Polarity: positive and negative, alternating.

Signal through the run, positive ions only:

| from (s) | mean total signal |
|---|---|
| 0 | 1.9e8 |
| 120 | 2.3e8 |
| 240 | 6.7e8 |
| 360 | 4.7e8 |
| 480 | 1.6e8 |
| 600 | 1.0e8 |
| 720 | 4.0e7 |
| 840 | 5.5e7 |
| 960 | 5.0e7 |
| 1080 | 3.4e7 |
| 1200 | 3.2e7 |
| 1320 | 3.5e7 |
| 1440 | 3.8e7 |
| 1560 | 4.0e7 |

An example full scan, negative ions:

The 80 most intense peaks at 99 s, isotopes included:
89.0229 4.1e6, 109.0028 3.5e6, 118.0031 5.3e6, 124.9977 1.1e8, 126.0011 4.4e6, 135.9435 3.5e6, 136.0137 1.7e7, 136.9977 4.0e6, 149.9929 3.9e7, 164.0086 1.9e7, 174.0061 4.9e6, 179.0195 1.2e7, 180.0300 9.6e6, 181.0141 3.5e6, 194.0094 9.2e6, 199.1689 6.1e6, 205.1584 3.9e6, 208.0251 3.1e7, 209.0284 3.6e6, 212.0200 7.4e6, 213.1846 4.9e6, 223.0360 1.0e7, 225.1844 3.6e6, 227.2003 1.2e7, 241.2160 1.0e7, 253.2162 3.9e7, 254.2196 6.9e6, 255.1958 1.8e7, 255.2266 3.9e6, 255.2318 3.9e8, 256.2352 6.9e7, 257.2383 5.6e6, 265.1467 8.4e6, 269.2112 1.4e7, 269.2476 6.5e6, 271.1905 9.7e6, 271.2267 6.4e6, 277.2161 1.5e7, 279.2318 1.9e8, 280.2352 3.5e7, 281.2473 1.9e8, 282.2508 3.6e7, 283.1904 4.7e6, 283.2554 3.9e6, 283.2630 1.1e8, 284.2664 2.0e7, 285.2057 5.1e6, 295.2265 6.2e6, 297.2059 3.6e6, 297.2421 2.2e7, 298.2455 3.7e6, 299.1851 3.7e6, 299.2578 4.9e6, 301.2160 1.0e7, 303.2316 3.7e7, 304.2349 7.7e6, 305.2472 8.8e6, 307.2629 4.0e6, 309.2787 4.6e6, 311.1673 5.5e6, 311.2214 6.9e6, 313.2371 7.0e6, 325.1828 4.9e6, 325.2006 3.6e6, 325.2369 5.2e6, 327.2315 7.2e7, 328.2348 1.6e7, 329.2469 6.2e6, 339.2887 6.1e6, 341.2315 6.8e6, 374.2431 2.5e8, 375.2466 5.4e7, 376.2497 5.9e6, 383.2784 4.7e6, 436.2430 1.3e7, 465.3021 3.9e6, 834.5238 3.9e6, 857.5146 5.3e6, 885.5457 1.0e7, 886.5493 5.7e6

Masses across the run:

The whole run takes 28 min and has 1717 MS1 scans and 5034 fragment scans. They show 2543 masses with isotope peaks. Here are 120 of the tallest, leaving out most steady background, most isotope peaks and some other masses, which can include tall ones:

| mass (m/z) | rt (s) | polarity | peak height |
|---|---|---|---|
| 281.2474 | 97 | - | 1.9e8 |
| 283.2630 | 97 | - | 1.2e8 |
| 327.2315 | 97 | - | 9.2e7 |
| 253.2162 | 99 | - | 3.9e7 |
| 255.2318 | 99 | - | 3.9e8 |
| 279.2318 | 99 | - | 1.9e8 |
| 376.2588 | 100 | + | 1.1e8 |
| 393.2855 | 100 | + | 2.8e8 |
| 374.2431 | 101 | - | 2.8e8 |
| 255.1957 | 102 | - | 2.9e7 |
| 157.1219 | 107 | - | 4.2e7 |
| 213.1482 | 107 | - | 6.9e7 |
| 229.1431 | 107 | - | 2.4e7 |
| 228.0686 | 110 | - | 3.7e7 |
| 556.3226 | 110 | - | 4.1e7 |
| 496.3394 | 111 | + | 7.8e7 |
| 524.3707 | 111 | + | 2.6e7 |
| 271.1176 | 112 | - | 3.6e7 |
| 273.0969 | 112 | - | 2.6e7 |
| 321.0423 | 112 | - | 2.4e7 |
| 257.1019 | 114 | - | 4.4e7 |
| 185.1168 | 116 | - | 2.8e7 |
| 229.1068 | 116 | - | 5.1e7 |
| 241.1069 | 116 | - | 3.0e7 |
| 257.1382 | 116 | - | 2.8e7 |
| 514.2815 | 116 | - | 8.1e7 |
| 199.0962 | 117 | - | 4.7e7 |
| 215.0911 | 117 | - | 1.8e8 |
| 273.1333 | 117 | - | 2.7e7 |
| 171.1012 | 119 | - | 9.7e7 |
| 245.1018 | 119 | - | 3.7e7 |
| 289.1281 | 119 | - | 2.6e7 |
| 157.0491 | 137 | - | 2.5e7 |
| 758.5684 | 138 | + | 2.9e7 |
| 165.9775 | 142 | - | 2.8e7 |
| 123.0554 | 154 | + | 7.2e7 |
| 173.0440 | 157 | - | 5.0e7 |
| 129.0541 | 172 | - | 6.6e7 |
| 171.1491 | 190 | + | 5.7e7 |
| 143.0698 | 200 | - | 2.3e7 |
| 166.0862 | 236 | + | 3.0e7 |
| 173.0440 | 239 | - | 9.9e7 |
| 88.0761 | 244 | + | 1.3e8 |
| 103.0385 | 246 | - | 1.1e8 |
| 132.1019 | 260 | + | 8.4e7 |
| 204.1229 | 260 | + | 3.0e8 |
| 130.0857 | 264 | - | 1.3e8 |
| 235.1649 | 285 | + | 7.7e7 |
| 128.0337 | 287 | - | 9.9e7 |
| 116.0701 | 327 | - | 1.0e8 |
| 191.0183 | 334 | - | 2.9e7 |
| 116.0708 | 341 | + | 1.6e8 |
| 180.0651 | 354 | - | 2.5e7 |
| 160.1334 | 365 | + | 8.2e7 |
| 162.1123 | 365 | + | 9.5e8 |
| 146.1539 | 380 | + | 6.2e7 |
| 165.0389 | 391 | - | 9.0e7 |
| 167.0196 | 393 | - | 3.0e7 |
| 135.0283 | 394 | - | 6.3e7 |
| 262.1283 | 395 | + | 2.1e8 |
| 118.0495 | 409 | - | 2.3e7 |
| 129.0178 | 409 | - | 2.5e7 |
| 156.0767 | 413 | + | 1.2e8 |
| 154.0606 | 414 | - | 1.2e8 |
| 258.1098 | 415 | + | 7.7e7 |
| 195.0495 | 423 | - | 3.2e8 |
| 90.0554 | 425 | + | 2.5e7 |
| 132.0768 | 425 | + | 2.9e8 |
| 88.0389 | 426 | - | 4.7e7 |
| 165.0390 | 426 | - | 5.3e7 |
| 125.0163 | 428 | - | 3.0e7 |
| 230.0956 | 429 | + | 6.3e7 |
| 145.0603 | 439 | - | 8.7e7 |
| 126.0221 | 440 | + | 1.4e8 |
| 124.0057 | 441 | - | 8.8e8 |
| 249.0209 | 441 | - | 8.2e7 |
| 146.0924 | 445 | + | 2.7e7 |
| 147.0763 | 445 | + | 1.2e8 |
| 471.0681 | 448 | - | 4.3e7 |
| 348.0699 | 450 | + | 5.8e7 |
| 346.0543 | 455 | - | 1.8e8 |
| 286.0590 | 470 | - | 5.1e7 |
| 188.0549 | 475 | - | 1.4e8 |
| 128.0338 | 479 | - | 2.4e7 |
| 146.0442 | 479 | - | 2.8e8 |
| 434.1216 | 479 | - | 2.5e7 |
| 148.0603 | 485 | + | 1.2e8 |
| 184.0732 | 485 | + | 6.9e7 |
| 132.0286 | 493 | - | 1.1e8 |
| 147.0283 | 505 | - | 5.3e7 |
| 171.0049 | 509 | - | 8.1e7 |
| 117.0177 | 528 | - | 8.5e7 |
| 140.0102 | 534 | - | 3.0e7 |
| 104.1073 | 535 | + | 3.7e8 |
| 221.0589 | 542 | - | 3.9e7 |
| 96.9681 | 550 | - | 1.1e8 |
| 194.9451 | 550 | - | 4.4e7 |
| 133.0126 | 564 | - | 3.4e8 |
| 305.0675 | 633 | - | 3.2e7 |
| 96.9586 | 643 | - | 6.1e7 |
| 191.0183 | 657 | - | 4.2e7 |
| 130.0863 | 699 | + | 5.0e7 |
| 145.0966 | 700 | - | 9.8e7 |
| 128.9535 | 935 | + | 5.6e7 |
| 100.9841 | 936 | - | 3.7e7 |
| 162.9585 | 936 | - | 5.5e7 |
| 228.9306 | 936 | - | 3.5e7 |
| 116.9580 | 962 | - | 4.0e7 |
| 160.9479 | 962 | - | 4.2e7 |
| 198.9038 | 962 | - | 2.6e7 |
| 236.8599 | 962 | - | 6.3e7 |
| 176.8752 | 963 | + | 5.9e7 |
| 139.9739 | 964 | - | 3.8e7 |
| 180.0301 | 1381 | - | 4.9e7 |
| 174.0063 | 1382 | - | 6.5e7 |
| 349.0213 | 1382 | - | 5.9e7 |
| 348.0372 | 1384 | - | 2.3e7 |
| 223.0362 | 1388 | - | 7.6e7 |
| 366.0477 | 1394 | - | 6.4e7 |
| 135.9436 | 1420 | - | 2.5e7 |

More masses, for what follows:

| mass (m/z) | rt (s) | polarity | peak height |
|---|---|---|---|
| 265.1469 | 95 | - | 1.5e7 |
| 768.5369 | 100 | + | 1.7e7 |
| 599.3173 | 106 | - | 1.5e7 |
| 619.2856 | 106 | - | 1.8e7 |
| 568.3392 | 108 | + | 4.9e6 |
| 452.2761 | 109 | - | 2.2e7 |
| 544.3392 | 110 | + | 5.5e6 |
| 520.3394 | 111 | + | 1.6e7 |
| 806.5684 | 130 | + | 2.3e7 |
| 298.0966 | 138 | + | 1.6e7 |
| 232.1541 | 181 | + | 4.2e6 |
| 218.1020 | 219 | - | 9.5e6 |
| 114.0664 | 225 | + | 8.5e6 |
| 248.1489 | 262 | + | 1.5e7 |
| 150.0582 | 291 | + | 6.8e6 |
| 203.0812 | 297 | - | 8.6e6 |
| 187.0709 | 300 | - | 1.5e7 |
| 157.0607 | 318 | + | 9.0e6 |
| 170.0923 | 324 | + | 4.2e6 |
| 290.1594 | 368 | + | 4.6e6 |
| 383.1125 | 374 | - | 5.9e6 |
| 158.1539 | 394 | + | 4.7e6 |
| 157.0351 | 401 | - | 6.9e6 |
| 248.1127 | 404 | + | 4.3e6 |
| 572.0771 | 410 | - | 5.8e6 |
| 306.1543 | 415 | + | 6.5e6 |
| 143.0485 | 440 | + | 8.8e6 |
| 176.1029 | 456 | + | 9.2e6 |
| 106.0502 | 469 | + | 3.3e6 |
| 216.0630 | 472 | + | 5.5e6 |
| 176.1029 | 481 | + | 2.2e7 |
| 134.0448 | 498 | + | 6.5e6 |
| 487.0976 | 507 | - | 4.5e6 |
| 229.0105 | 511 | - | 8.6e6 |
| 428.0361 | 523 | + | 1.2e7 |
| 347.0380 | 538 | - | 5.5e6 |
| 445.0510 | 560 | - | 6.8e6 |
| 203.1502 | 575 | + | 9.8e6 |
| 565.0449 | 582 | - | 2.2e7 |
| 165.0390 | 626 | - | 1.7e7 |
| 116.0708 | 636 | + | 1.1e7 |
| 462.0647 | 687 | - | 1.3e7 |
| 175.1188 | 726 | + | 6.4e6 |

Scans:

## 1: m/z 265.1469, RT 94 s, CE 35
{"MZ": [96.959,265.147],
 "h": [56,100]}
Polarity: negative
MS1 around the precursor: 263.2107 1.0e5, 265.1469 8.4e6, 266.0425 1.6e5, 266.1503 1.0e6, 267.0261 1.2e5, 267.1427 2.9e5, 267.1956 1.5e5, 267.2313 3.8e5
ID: [M-H]- of C12H26O4S: Dodecyl sulfate, CCCCCCCCCCCCOS(=O)(=O)O, or an isomer much like it. Likely class: Organic sulfuric acids and derivatives.
Peak formulas, by exact mass: 96.959 = HO4S-; 265.147 = C12H25O4S- (precursor)

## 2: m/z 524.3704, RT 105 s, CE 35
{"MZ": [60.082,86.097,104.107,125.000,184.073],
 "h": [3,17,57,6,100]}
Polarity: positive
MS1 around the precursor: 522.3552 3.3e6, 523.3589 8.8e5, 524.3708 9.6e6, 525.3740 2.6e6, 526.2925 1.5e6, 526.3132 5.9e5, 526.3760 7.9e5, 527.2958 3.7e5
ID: Fragments are those of a lysophosphatidylcholine. Mass fits LPC 18:0, C26H54NO7P, as [M+H]+. The spectrum gives chain length, not branching or attachment site.
Peak formulas, by exact mass: 86.097 = C5H12N+; 104.107 = C5H14NO+; 125.000 = C2H6O4P+; 184.073 = C5H15NO4P+

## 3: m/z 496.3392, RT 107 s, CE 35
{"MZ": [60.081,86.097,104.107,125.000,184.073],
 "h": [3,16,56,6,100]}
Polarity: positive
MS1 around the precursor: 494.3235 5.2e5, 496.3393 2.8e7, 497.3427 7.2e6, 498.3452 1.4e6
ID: LPC 16:0, C24H50NO7P, [M+H]+; lysophosphatidylcholine by its class-specific fragments.
Peak formulas, by exact mass: 86.097 = C5H12N+; 104.107 = C5H14NO+; 125.000 = C2H6O4P+; 184.073 = C5H15NO4P+

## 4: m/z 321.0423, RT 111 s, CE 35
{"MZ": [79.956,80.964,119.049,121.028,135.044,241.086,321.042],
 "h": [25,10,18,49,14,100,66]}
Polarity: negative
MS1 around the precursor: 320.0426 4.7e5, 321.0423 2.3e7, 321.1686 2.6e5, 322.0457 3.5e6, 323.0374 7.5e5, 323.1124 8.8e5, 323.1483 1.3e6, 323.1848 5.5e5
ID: Tentatively O=S(=O)(O)Oc1ccc(C2COc3cc(O)ccc3C2)cc1 or a related isomer (C15H14O6S, [M-H]-).
Peak formulas, by exact mass: 80.964 = HO3S-; 119.049 = C8H7O-; 121.028 = C7H5O2-; 241.086 = C15H13O3-; 321.042 = C15H13O6S- (precursor)
Possible structures for C15H14O6S [M-H]- (probability): 29% O=S(=O)(O)Oc1ccc(C2COc3cc(O)ccc3C2)cc1; 3% O=S(=O)(O)Oc1ccc(C2CCc3ccc(O)cc3O2)cc1 (in silico); 68% not listed

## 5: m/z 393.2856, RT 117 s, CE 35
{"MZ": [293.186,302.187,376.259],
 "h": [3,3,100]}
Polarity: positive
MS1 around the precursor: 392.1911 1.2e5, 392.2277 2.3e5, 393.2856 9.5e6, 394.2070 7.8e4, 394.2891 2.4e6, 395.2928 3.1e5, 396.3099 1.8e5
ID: Tentatively CC(C)(C)C(=O)Nc1cc(NC(=O)C(C)(C)C)cc(NC(=O)C(C)(C)C)c1 (C21H33N3O3, [M+NH4]+). Likely class: Benzene and substituted derivatives.
Peak formulas, by exact mass: 376.259 = C21H34N3O3+
Possible structures for C21H33N3O3 [M+NH4]+ (probability): 65% CC(C)(C)C(=O)Nc1cc(NC(=O)C(C)(C)C)cc(NC(=O)C(C)(C)C)c1; 5% N-[3,5-bis(2-methylbutanoylamino)phenyl]-2-methylbutanamide, CCC(C)C(=O)Nc1cc(NC(=O)C(C)CC)cc(NC(=O)C(C)CC)c1; 30% not listed

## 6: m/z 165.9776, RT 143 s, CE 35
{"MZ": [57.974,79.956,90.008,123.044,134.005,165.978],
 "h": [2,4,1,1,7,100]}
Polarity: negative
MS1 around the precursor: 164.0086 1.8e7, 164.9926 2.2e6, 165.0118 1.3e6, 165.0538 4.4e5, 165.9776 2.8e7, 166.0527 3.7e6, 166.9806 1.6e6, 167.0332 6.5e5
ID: [M-H]- of C7H5NS2, probably 2-Mercaptobenzothiazole, Sc1nc2ccccc2s1. Likely class: Benzothiazoles.
Peak formulas, by exact mass: 134.005 = C7H4NS-; 165.978 = C7H4NS2- (precursor)
Possible structures for C7H5NS2 [M-H]- (probability): 76% 2-Mercaptobenzothiazole, Sc1nc2ccccc2s1; 6% 1,2-benzodithiol-3-imine, N=c1ssc2ccccc12; 18% not listed

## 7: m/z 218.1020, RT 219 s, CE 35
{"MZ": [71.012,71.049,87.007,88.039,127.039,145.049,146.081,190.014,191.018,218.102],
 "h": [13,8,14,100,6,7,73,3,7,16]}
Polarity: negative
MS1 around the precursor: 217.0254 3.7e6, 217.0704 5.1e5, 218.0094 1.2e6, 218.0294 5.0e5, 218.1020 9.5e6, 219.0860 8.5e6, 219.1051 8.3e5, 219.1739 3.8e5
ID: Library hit: pantothenic acid; C9H17NO5; [M-H]-; CC(C)(CO)C(O)C(=O)NCCC(=O)O.
Peak formulas, by exact mass: 71.012 = C3H3O2-; 71.049 = C4H7O- from *C(C)(C)CO; 88.039 = C3H6NO2-; 218.102 = C9H16NO5- (precursor)

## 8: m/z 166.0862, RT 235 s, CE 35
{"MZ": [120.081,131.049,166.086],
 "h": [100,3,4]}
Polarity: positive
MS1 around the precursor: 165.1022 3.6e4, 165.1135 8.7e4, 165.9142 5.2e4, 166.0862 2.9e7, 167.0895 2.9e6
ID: [M+H]+, C9H11NO2, NC(Cc1ccccc1)C(=O)O, Phenylalanine [level 2].
Peak formulas, by exact mass: 120.081 = C8H10N+; 131.049 = C9H7O+; 166.086 = C9H12NO2+ (precursor)

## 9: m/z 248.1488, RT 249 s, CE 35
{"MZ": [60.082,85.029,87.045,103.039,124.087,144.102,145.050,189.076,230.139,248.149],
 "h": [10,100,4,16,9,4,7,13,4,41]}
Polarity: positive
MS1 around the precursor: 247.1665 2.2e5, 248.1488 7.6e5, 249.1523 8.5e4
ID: C11H21NO5, seen as [M+H]+: CAR 4:0;O. Compound class: acylcarnitine.
Peak formulas, by exact mass: 60.082 = C3H10N+; 85.029 = C4H5O2+; 103.039 = C4H7O3+; 144.102 = C7H14NO2+; 189.076 = C8H13O5+; 248.149 = C11H22NO5+ (precursor)

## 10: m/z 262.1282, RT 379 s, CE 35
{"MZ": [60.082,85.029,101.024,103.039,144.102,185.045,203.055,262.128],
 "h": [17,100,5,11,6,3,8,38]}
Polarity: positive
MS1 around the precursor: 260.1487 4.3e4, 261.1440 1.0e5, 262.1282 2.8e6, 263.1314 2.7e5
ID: CAR 4:1;O2, C11H19NO6, [M+H]+ (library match).
Peak formulas, by exact mass: 60.082 = C3H10N+; 85.029 = C4H5O2+; 101.024 = C4H5O3+; 103.039 = C4H7O3+; 144.102 = C7H14NO2+; 185.045 = C8H9O5+; 203.055 = C8H11O6+; 262.128 = C11H20NO6+ (precursor)

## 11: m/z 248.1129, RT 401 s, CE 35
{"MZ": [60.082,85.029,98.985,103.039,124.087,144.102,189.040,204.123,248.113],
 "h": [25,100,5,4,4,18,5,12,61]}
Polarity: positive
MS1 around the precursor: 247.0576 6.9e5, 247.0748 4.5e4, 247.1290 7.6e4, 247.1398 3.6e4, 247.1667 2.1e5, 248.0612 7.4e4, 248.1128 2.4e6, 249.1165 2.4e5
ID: [M+H]+ of Malonylcarnitine (C10H17NO6); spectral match. O=C(CC(=O)O)OC(CC(=O)[O-])C[N+](C)(C)C.
Peak formulas, by exact mass: 60.082 = C3H10N+ protonated trimethylamine; 85.029 = C4H5O2+ acylcarnitine marker; 144.102 = C7H14NO2+ from *C(CC(=O)[O-])C[N+](C)(C)C; 204.123 = C9H18NO4+; 248.113 = C10H18NO6+ (precursor)

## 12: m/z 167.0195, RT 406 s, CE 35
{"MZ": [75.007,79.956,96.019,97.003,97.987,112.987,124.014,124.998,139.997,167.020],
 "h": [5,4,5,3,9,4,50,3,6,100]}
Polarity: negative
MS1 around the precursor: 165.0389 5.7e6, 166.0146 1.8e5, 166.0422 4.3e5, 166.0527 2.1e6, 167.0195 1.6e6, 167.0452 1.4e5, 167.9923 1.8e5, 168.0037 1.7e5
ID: Tentative: Uric acid (C5H4N4O3, [M-H]-), O=c1[nH]c(=O)c2[nH]c(=O)[nH]c2[nH]1, or a close isomer. Class: Organoheterocyclic compounds / Imidazopyrimidines.
Peak formulas, by exact mass: 96.019 = C3H2N3O-; 97.003 = C3HN2O2-; 124.014 = C4H2N3O2-; 167.020 = C5H3N4O3- (precursor)

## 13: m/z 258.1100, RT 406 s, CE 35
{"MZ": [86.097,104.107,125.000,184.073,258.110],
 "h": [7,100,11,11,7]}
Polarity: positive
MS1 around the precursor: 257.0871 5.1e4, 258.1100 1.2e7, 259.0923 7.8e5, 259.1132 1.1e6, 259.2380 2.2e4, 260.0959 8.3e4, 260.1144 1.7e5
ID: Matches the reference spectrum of Glycero-3-phosphocholine. Formula C8H20NO6P, ion [M+H]+, structure OC(CO)COP(=O)([O-])OCC[N+](C)(C)C. (Lipids and lipid-like molecules / Glycerophospholipids).
Peak formulas, by exact mass: 86.097 = C5H12N+; 104.107 = C5H14NO+; 125.000 = C2H6O4P+; 184.073 = C5H15NO4P+; 258.110 = C8H21NO6P+ (precursor)

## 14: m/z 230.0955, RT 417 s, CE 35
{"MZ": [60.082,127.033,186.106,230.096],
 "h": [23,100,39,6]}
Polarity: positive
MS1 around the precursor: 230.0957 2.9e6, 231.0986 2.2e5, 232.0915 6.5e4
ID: [M+H]+ of Ergothioneine (C9H15N3O2S); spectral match. C[N+](C)(C)C(Cc1c[nH]c(=S)[nH]1)C(=O)[O-]. (Organic acids and derivatives > Carboxylic acids and derivatives).
Peak formulas, by exact mass: 60.082 = C3H10N+ protonated trimethylamine; 127.033 = C5H7N2S+; 186.106 = C8H16N3S+; 230.096 = C9H16N3O2S+ (precursor)

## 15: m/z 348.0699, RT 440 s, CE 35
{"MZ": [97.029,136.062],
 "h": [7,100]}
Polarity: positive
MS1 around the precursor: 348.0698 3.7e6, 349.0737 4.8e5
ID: [M+H]+ of C10H14N5O7P, probably adenosine 5'-monophosphate, Nc1ncnc2c1ncn2C1OC(COP(=O)(O)O)C(O)C1O. Likely class: Purine nucleotides.
Peak formulas, by exact mass: 97.029 = C5H5O2+
Possible structures for C10H14N5O7P [M+H]+ (probability): 78% adenosine 5'-monophosphate, Nc1ncnc2c1ncn2C1OC(COP(=O)(O)O)C(O)C1O; 4% 2'-Adenylic acid, Nc1ncnc2c1ncn2C1OC(CO)C(O)C1OP(=O)(O)O; 18% not listed

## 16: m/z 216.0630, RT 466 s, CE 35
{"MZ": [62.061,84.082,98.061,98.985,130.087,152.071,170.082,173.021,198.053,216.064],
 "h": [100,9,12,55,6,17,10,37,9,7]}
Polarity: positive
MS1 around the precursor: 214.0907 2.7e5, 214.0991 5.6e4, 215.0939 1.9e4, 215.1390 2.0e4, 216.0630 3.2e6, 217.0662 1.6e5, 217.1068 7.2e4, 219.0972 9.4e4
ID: [M+H]+ of C5H14NO6P, probably glycerol-3-phosphoethanolamine, NCCOP(=O)(O)OCC(O)CO. Likely class: Glycerophospholipids.
Peak formulas, by exact mass: 62.061 = C2H8NO+; 84.082 = C5H10N+; 98.061 = C5H8NO+; 98.985 = H4O4P+; 173.021 = C3H10O6P+; 198.053 = C5H13NO5P+; 216.064 = C5H15NO6P+ (precursor)
Possible structures for C5H14NO6P [M+H]+ (probability): 84% glycerol-3-phosphoethanolamine, NCCOP(=O)(O)OCC(O)CO; 16% not listed

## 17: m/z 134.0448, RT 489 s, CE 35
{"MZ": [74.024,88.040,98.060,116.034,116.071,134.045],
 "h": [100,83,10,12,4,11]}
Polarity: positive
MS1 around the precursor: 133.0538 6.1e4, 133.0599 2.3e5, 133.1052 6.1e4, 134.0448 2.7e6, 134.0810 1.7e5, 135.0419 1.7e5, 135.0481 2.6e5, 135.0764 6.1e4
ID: Aspartic acid, NC(CC(=O)O)C(=O)O; C4H7NO4, [M+H]+. No standard was run. Likely class: Carboxylic acids and derivatives.
Peak formulas, by exact mass: 74.024 = C2H4NO2+; 88.040 = C3H6NO2+; 116.034 = C4H6NO3+; 134.045 = C4H8NO4+ (precursor)
Possible structures for C4H7NO4 [M+H]+ (probability): 97% Aspartic acid, NC(CC(=O)O)C(=O)O; 3% not listed

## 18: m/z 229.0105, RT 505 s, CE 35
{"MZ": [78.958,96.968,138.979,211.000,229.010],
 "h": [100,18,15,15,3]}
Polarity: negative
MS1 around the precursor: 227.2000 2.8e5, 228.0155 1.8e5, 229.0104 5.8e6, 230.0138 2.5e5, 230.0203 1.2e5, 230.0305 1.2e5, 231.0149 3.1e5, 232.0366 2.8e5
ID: Tentatively Ribose-5-phosphate, O=CC(O)C(O)C(O)COP(=O)(O)O (C5H11O8P, [M-H]-).
Peak formulas, by exact mass: 78.958 = O3P-; 96.968 = H2O4P-; 138.979 = C2H4O5P-; 211.000 = C5H8O7P-; 229.010 = C5H10O8P- (precursor)
Possible structures for C5H11O8P [M-H]- (probability): 54% Ribose-5-phosphate, O=CC(O)C(O)C(O)COP(=O)(O)O; 8% Ribose 5-phosphate, O=P(O)(O)OCC1OC(O)C(O)C1O; 6% ribose 1-phosphate, O=P(O)(O)OC1OC(CO)C(O)C1O; 32% not listed

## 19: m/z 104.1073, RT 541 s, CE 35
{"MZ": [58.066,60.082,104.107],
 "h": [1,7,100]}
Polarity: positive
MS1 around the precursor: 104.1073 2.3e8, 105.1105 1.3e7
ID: [M]+ of C5H14NO, probably Choline, C[N+](C)(C)CCO. Likely class: Organonitrogen compounds.
Peak formulas, by exact mass: 58.066 = C3H8N+ dimethyliminium; 60.082 = C3H10N+ protonated trimethylamine; 104.107 = C5H14NO+ (precursor)
Possible structures for C5H14NO [M]+ (probability): 78% Choline, C[N+](C)(C)CCO; 22% not listed

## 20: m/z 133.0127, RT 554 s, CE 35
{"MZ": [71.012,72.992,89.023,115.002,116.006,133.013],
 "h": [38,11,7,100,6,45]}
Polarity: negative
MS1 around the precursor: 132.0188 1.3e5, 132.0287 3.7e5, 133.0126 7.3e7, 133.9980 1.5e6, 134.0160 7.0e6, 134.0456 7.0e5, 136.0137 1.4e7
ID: Malic acid, C4H6O5, [M-H]-, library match (level 2). SMILES O=C(O)CC(O)C(=O)O.
Peak formulas, by exact mass: 71.012 = C3H3O2-; 72.992 = C2HO3-; 89.023 = C3H5O3-; 115.002 = C4H3O4-; 133.013 = C4H5O5- (precursor)

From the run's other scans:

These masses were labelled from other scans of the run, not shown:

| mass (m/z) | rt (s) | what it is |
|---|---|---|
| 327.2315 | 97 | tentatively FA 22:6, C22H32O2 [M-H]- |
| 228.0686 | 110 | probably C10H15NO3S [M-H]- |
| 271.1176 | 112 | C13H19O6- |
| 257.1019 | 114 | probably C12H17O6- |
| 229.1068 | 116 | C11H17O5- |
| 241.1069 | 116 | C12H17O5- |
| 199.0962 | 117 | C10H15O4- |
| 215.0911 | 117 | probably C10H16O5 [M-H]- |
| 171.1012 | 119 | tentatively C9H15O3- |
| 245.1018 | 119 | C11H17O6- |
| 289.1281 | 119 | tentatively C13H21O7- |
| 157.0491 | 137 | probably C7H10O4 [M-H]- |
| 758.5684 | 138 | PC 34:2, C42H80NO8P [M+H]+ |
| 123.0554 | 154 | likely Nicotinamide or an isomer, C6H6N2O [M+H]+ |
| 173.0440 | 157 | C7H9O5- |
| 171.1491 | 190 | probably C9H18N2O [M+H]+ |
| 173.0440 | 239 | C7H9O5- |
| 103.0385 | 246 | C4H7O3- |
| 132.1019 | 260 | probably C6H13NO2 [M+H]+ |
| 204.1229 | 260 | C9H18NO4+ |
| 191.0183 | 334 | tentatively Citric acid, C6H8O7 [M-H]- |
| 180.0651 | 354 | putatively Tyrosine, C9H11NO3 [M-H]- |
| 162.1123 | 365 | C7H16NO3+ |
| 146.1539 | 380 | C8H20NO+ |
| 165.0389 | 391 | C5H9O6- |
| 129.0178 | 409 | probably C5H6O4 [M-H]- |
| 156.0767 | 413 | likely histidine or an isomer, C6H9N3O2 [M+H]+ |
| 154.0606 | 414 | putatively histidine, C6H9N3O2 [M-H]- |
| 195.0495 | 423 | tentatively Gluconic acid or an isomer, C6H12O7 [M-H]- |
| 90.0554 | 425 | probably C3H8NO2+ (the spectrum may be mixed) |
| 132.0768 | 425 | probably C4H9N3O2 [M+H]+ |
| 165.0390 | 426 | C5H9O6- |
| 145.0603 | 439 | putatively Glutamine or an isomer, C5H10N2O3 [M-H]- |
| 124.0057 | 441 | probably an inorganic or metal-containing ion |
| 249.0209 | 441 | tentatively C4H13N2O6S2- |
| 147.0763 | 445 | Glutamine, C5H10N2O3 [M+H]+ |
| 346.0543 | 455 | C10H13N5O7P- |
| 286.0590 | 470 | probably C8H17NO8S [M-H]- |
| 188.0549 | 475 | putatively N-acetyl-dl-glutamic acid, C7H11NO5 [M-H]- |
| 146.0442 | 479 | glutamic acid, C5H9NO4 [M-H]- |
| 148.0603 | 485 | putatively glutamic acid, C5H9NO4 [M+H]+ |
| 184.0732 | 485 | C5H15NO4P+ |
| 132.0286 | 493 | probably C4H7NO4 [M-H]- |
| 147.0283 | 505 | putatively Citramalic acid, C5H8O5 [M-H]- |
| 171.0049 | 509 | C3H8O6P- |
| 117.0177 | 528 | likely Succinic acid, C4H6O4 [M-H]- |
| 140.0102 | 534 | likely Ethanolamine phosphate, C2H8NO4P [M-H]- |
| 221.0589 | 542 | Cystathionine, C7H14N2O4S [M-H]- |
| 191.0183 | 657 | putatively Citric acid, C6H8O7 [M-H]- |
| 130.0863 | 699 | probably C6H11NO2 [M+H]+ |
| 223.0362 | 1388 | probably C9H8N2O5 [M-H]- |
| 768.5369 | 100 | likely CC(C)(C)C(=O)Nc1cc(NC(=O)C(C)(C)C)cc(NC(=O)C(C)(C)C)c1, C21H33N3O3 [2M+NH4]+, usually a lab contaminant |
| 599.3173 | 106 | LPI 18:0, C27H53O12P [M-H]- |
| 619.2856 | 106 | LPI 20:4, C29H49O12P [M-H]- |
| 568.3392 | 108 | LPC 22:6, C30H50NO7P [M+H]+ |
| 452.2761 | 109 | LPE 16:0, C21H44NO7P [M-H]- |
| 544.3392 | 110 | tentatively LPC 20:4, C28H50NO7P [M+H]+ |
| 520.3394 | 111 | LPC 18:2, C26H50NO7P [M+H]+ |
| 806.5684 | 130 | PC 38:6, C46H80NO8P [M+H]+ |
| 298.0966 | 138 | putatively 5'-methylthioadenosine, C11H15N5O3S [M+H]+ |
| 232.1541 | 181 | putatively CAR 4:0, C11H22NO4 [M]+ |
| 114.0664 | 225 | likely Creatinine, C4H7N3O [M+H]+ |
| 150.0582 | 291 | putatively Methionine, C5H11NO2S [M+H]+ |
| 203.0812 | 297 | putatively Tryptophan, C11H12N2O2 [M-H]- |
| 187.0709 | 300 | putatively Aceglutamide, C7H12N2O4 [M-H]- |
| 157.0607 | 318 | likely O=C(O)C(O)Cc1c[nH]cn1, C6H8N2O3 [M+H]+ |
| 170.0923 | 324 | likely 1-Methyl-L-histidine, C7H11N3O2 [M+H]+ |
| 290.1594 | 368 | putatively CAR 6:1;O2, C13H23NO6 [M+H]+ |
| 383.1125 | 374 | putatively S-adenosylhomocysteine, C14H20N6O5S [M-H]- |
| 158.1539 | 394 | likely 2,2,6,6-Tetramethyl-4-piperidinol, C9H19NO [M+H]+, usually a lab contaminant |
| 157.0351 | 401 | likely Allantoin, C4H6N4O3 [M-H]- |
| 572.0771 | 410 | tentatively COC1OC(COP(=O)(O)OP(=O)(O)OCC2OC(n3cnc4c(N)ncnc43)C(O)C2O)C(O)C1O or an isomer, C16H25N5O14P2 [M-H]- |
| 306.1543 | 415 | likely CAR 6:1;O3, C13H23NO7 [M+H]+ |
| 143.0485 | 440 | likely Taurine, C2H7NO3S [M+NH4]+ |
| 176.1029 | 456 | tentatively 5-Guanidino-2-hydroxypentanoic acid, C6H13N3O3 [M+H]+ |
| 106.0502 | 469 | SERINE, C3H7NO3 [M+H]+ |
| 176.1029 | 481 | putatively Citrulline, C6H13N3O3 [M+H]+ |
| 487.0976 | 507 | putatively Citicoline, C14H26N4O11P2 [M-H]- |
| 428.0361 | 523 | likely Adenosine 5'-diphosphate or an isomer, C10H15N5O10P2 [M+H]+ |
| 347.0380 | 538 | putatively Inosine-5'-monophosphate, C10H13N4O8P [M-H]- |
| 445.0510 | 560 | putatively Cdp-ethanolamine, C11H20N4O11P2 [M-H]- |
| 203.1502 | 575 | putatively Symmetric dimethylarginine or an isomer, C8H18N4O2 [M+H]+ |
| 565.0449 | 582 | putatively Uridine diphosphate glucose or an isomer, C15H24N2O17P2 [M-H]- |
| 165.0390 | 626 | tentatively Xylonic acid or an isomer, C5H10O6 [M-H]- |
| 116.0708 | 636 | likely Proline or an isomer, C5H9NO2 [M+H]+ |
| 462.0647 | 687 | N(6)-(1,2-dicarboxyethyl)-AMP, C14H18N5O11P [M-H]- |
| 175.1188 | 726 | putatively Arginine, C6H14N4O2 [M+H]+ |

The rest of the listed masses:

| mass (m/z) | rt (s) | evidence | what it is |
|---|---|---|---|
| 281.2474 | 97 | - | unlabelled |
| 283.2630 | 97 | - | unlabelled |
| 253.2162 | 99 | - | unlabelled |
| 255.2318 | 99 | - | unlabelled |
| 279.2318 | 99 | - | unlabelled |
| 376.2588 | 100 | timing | probably [M+H]+ of the molecule that gives 768.5369 (C21H33N3O3), usually a lab contaminant |
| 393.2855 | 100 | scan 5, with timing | probably [M+NH4]+ of the molecule that gives 768.5369 (C21H33N3O3), usually a lab contaminant |
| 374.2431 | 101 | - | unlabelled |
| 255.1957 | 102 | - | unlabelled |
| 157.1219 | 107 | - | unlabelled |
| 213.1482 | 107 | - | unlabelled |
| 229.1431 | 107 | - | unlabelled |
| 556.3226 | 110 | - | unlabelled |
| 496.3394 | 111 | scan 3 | LPC 16:0, C24H50NO7P [M+H]+ |
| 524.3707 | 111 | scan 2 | LPC 18:0, C26H54NO7P [M+H]+ |
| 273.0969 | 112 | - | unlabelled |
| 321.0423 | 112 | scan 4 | tentatively O=S(=O)(O)Oc1ccc(C2COc3cc(O)ccc3C2)cc1 or an isomer, C15H14O6S [M-H]- |
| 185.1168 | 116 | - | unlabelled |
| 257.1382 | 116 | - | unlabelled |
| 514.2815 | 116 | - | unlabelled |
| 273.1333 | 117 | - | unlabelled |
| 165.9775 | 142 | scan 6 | likely 2-Mercaptobenzothiazole, C7H5NS2 [M-H]-, usually a lab contaminant |
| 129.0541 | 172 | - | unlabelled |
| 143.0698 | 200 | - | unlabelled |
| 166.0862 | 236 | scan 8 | putatively Phenylalanine, C9H11NO2 [M+H]+ |
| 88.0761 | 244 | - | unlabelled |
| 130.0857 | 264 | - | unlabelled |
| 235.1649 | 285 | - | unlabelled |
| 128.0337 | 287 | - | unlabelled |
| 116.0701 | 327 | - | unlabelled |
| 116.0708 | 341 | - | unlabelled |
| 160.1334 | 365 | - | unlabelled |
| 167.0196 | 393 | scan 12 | tentatively Uric acid or an isomer, C5H4N4O3 [M-H]- |
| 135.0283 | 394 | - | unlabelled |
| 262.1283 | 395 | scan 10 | putatively CAR 4:1;O2, C11H19NO6 [M+H]+ |
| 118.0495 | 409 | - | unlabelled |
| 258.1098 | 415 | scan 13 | putatively Glycero-3-phosphocholine, C8H20NO6P [M+H]+ |
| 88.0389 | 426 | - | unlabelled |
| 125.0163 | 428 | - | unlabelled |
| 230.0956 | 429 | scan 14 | putatively Ergothioneine, C9H15N3O2S [M+H]+ |
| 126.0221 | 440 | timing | probably [M+H]+ of the molecule that gives 143.0485 (likely Taurine) |
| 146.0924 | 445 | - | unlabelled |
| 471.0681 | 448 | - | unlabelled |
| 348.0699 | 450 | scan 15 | likely adenosine 5'-monophosphate, C10H14N5O7P [M+H]+ |
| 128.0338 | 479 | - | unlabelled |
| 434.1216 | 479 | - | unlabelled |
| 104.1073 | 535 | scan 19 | likely Choline, C5H14NO [M]+ |
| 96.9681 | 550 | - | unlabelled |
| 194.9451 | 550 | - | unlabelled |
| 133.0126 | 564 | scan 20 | putatively Malic acid, C4H6O5 [M-H]- |
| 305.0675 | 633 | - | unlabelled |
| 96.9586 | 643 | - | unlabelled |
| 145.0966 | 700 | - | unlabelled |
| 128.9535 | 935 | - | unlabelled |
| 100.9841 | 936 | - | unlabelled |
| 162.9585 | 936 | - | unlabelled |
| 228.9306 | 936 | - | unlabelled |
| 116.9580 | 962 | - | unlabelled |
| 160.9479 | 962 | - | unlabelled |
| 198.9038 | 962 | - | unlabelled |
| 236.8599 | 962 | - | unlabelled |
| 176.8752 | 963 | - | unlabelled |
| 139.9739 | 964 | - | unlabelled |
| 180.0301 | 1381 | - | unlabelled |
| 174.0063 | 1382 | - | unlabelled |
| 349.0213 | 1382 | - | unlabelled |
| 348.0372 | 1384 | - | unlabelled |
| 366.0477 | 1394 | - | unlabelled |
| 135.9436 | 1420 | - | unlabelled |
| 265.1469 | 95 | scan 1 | Dodecyl sulfate or an isomer, C12H26O4S [M-H]-, usually a lab contaminant |
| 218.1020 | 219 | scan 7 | putatively pantothenic acid, C9H17NO5 [M-H]- |
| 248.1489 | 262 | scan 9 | putatively CAR 4:0;O, C11H21NO5 [M+H]+ |
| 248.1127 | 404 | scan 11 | putatively Malonylcarnitine, C10H17NO6 [M+H]+ |
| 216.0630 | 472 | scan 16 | likely glycerol-3-phosphoethanolamine, C5H14NO6P [M+H]+ |
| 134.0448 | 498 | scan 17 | Aspartic acid, C4H7NO4 [M+H]+ |
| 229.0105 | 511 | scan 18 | tentatively Ribose-5-phosphate, C5H11O8P [M-H]- |

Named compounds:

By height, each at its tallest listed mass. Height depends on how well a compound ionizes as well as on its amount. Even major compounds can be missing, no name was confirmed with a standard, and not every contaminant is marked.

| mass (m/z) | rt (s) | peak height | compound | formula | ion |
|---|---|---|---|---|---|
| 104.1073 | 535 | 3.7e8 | likely Choline | C5H14NO | [M]+ |
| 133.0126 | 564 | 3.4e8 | putatively Malic acid | C4H6O5 | [M-H]- |
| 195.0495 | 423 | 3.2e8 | tentatively Gluconic acid or an isomer | C6H12O7 | [M-H]- |
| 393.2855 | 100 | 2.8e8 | likely CC(C)(C)C(=O)Nc1cc(NC(=O)C(C)(C)C)cc(NC(=O)C(C)(C)C)c1, usually a lab contaminant | C21H33N3O3 | probably [M+NH4]+ |
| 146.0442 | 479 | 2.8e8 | glutamic acid | C5H9NO4 | [M-H]- |
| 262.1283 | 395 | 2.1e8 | putatively CAR 4:1;O2 | C11H19NO6 | [M+H]+ |
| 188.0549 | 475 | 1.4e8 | putatively N-acetyl-dl-glutamic acid | C7H11NO5 | [M-H]- |
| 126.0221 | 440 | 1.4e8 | likely Taurine | C2H7NO3S | probably [M+H]+ |
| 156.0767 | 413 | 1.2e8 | likely histidine or an isomer | C6H9N3O2 | [M+H]+ |
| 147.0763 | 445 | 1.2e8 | Glutamine | C5H10N2O3 | [M+H]+ |
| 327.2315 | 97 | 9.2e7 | tentatively FA 22:6 | C22H32O2 | [M-H]- |
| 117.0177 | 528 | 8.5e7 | likely Succinic acid | C4H6O4 | [M-H]- |
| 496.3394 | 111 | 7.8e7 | LPC 16:0 | C24H50NO7P | [M+H]+ |
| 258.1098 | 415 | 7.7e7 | putatively Glycero-3-phosphocholine | C8H20NO6P | [M+H]+ |
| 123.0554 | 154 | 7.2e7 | likely Nicotinamide or an isomer | C6H6N2O | [M+H]+ |
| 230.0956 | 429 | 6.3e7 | putatively Ergothioneine | C9H15N3O2S | [M+H]+ |
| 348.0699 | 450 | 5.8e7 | likely adenosine 5'-monophosphate | C10H14N5O7P | [M+H]+ |
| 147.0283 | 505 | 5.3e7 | putatively Citramalic acid | C5H8O5 | [M-H]- |
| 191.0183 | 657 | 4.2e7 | putatively Citric acid | C6H8O7 | [M-H]- |
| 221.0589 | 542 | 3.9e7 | Cystathionine | C7H14N2O4S | [M-H]- |
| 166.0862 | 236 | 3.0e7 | putatively Phenylalanine | C9H11NO2 | [M+H]+ |
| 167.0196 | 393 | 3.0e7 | tentatively Uric acid or an isomer | C5H4N4O3 | [M-H]- |
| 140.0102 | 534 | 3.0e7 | likely Ethanolamine phosphate | C2H8NO4P | [M-H]- |
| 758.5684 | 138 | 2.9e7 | PC 34:2 | C42H80NO8P | [M+H]+ |
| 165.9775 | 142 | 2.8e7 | likely 2-Mercaptobenzothiazole, usually a lab contaminant | C7H5NS2 | [M-H]- |
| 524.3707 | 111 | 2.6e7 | LPC 18:0 | C26H54NO7P | [M+H]+ |
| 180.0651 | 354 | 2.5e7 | putatively Tyrosine | C9H11NO3 | [M-H]- |
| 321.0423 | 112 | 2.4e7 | tentatively O=S(=O)(O)Oc1ccc(C2COc3cc(O)ccc3C2)cc1 or an isomer | C15H14O6S | [M-H]- |
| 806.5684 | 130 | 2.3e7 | PC 38:6 | C46H80NO8P | [M+H]+ |
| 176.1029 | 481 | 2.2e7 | putatively Citrulline | C6H13N3O3 | [M+H]+ |
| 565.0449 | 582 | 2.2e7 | putatively Uridine diphosphate glucose or an isomer | C15H24N2O17P2 | [M-H]- |
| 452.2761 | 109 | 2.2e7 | LPE 16:0 | C21H44NO7P | [M-H]- |
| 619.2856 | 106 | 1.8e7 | LPI 20:4 | C29H49O12P | [M-H]- |
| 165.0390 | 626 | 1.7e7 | tentatively Xylonic acid or an isomer | C5H10O6 | [M-H]- |
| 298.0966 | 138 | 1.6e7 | putatively 5'-methylthioadenosine | C11H15N5O3S | [M+H]+ |
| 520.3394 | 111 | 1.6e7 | LPC 18:2 | C26H50NO7P | [M+H]+ |
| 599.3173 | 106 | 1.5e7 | LPI 18:0 | C27H53O12P | [M-H]- |
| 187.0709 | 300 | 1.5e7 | putatively Aceglutamide | C7H12N2O4 | [M-H]- |
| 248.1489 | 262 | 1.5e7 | putatively CAR 4:0;O | C11H21NO5 | [M+H]+ |
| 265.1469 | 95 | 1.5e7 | Dodecyl sulfate or an isomer, usually a lab contaminant | C12H26O4S | [M-H]- |
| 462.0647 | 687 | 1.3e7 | N(6)-(1,2-dicarboxyethyl)-AMP | C14H18N5O11P | [M-H]- |
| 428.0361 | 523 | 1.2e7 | likely Adenosine 5'-diphosphate or an isomer | C10H15N5O10P2 | [M+H]+ |
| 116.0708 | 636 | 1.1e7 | likely Proline or an isomer | C5H9NO2 | [M+H]+ |
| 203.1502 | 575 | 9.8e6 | putatively Symmetric dimethylarginine or an isomer | C8H18N4O2 | [M+H]+ |
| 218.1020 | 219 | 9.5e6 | putatively pantothenic acid | C9H17NO5 | [M-H]- |
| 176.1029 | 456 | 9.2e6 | tentatively 5-Guanidino-2-hydroxypentanoic acid | C6H13N3O3 | [M+H]+ |
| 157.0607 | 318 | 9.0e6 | likely O=C(O)C(O)Cc1c[nH]cn1 | C6H8N2O3 | [M+H]+ |
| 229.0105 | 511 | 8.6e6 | tentatively Ribose-5-phosphate | C5H11O8P | [M-H]- |
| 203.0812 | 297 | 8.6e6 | putatively Tryptophan | C11H12N2O2 | [M-H]- |
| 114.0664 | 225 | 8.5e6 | likely Creatinine | C4H7N3O | [M+H]+ |
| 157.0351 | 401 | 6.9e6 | likely Allantoin | C4H6N4O3 | [M-H]- |
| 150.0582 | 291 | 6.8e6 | putatively Methionine | C5H11NO2S | [M+H]+ |
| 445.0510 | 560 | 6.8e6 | putatively Cdp-ethanolamine | C11H20N4O11P2 | [M-H]- |
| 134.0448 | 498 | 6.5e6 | Aspartic acid | C4H7NO4 | [M+H]+ |
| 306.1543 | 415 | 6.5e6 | likely CAR 6:1;O3 | C13H23NO7 | [M+H]+ |
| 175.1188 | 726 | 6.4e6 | putatively Arginine | C6H14N4O2 | [M+H]+ |
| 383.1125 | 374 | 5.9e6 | putatively S-adenosylhomocysteine | C14H20N6O5S | [M-H]- |
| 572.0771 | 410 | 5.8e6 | tentatively COC1OC(COP(=O)(O)OP(=O)(O)OCC2OC(n3cnc4c(N)ncnc43)C(O)C2O)C(O)C1O or an isomer | C16H25N5O14P2 | [M-H]- |
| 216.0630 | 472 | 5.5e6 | likely glycerol-3-phosphoethanolamine | C5H14NO6P | [M+H]+ |
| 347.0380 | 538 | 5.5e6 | putatively Inosine-5'-monophosphate | C10H13N4O8P | [M-H]- |
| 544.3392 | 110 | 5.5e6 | tentatively LPC 20:4 | C28H50NO7P | [M+H]+ |
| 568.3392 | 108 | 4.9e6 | LPC 22:6 | C30H50NO7P | [M+H]+ |
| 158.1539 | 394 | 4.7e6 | likely 2,2,6,6-Tetramethyl-4-piperidinol, usually a lab contaminant | C9H19NO | [M+H]+ |
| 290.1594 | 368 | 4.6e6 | putatively CAR 6:1;O2 | C13H23NO6 | [M+H]+ |
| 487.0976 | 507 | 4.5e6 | putatively Citicoline | C14H26N4O11P2 | [M-H]- |
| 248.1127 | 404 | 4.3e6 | putatively Malonylcarnitine | C10H17NO6 | [M+H]+ |
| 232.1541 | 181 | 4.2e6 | putatively CAR 4:0 | C11H22NO4 | [M]+ |
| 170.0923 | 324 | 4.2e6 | likely 1-Methyl-L-histidine | C7H11N3O2 | [M+H]+ |
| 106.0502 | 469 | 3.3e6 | SERINE | C3H7NO3 | [M+H]+ |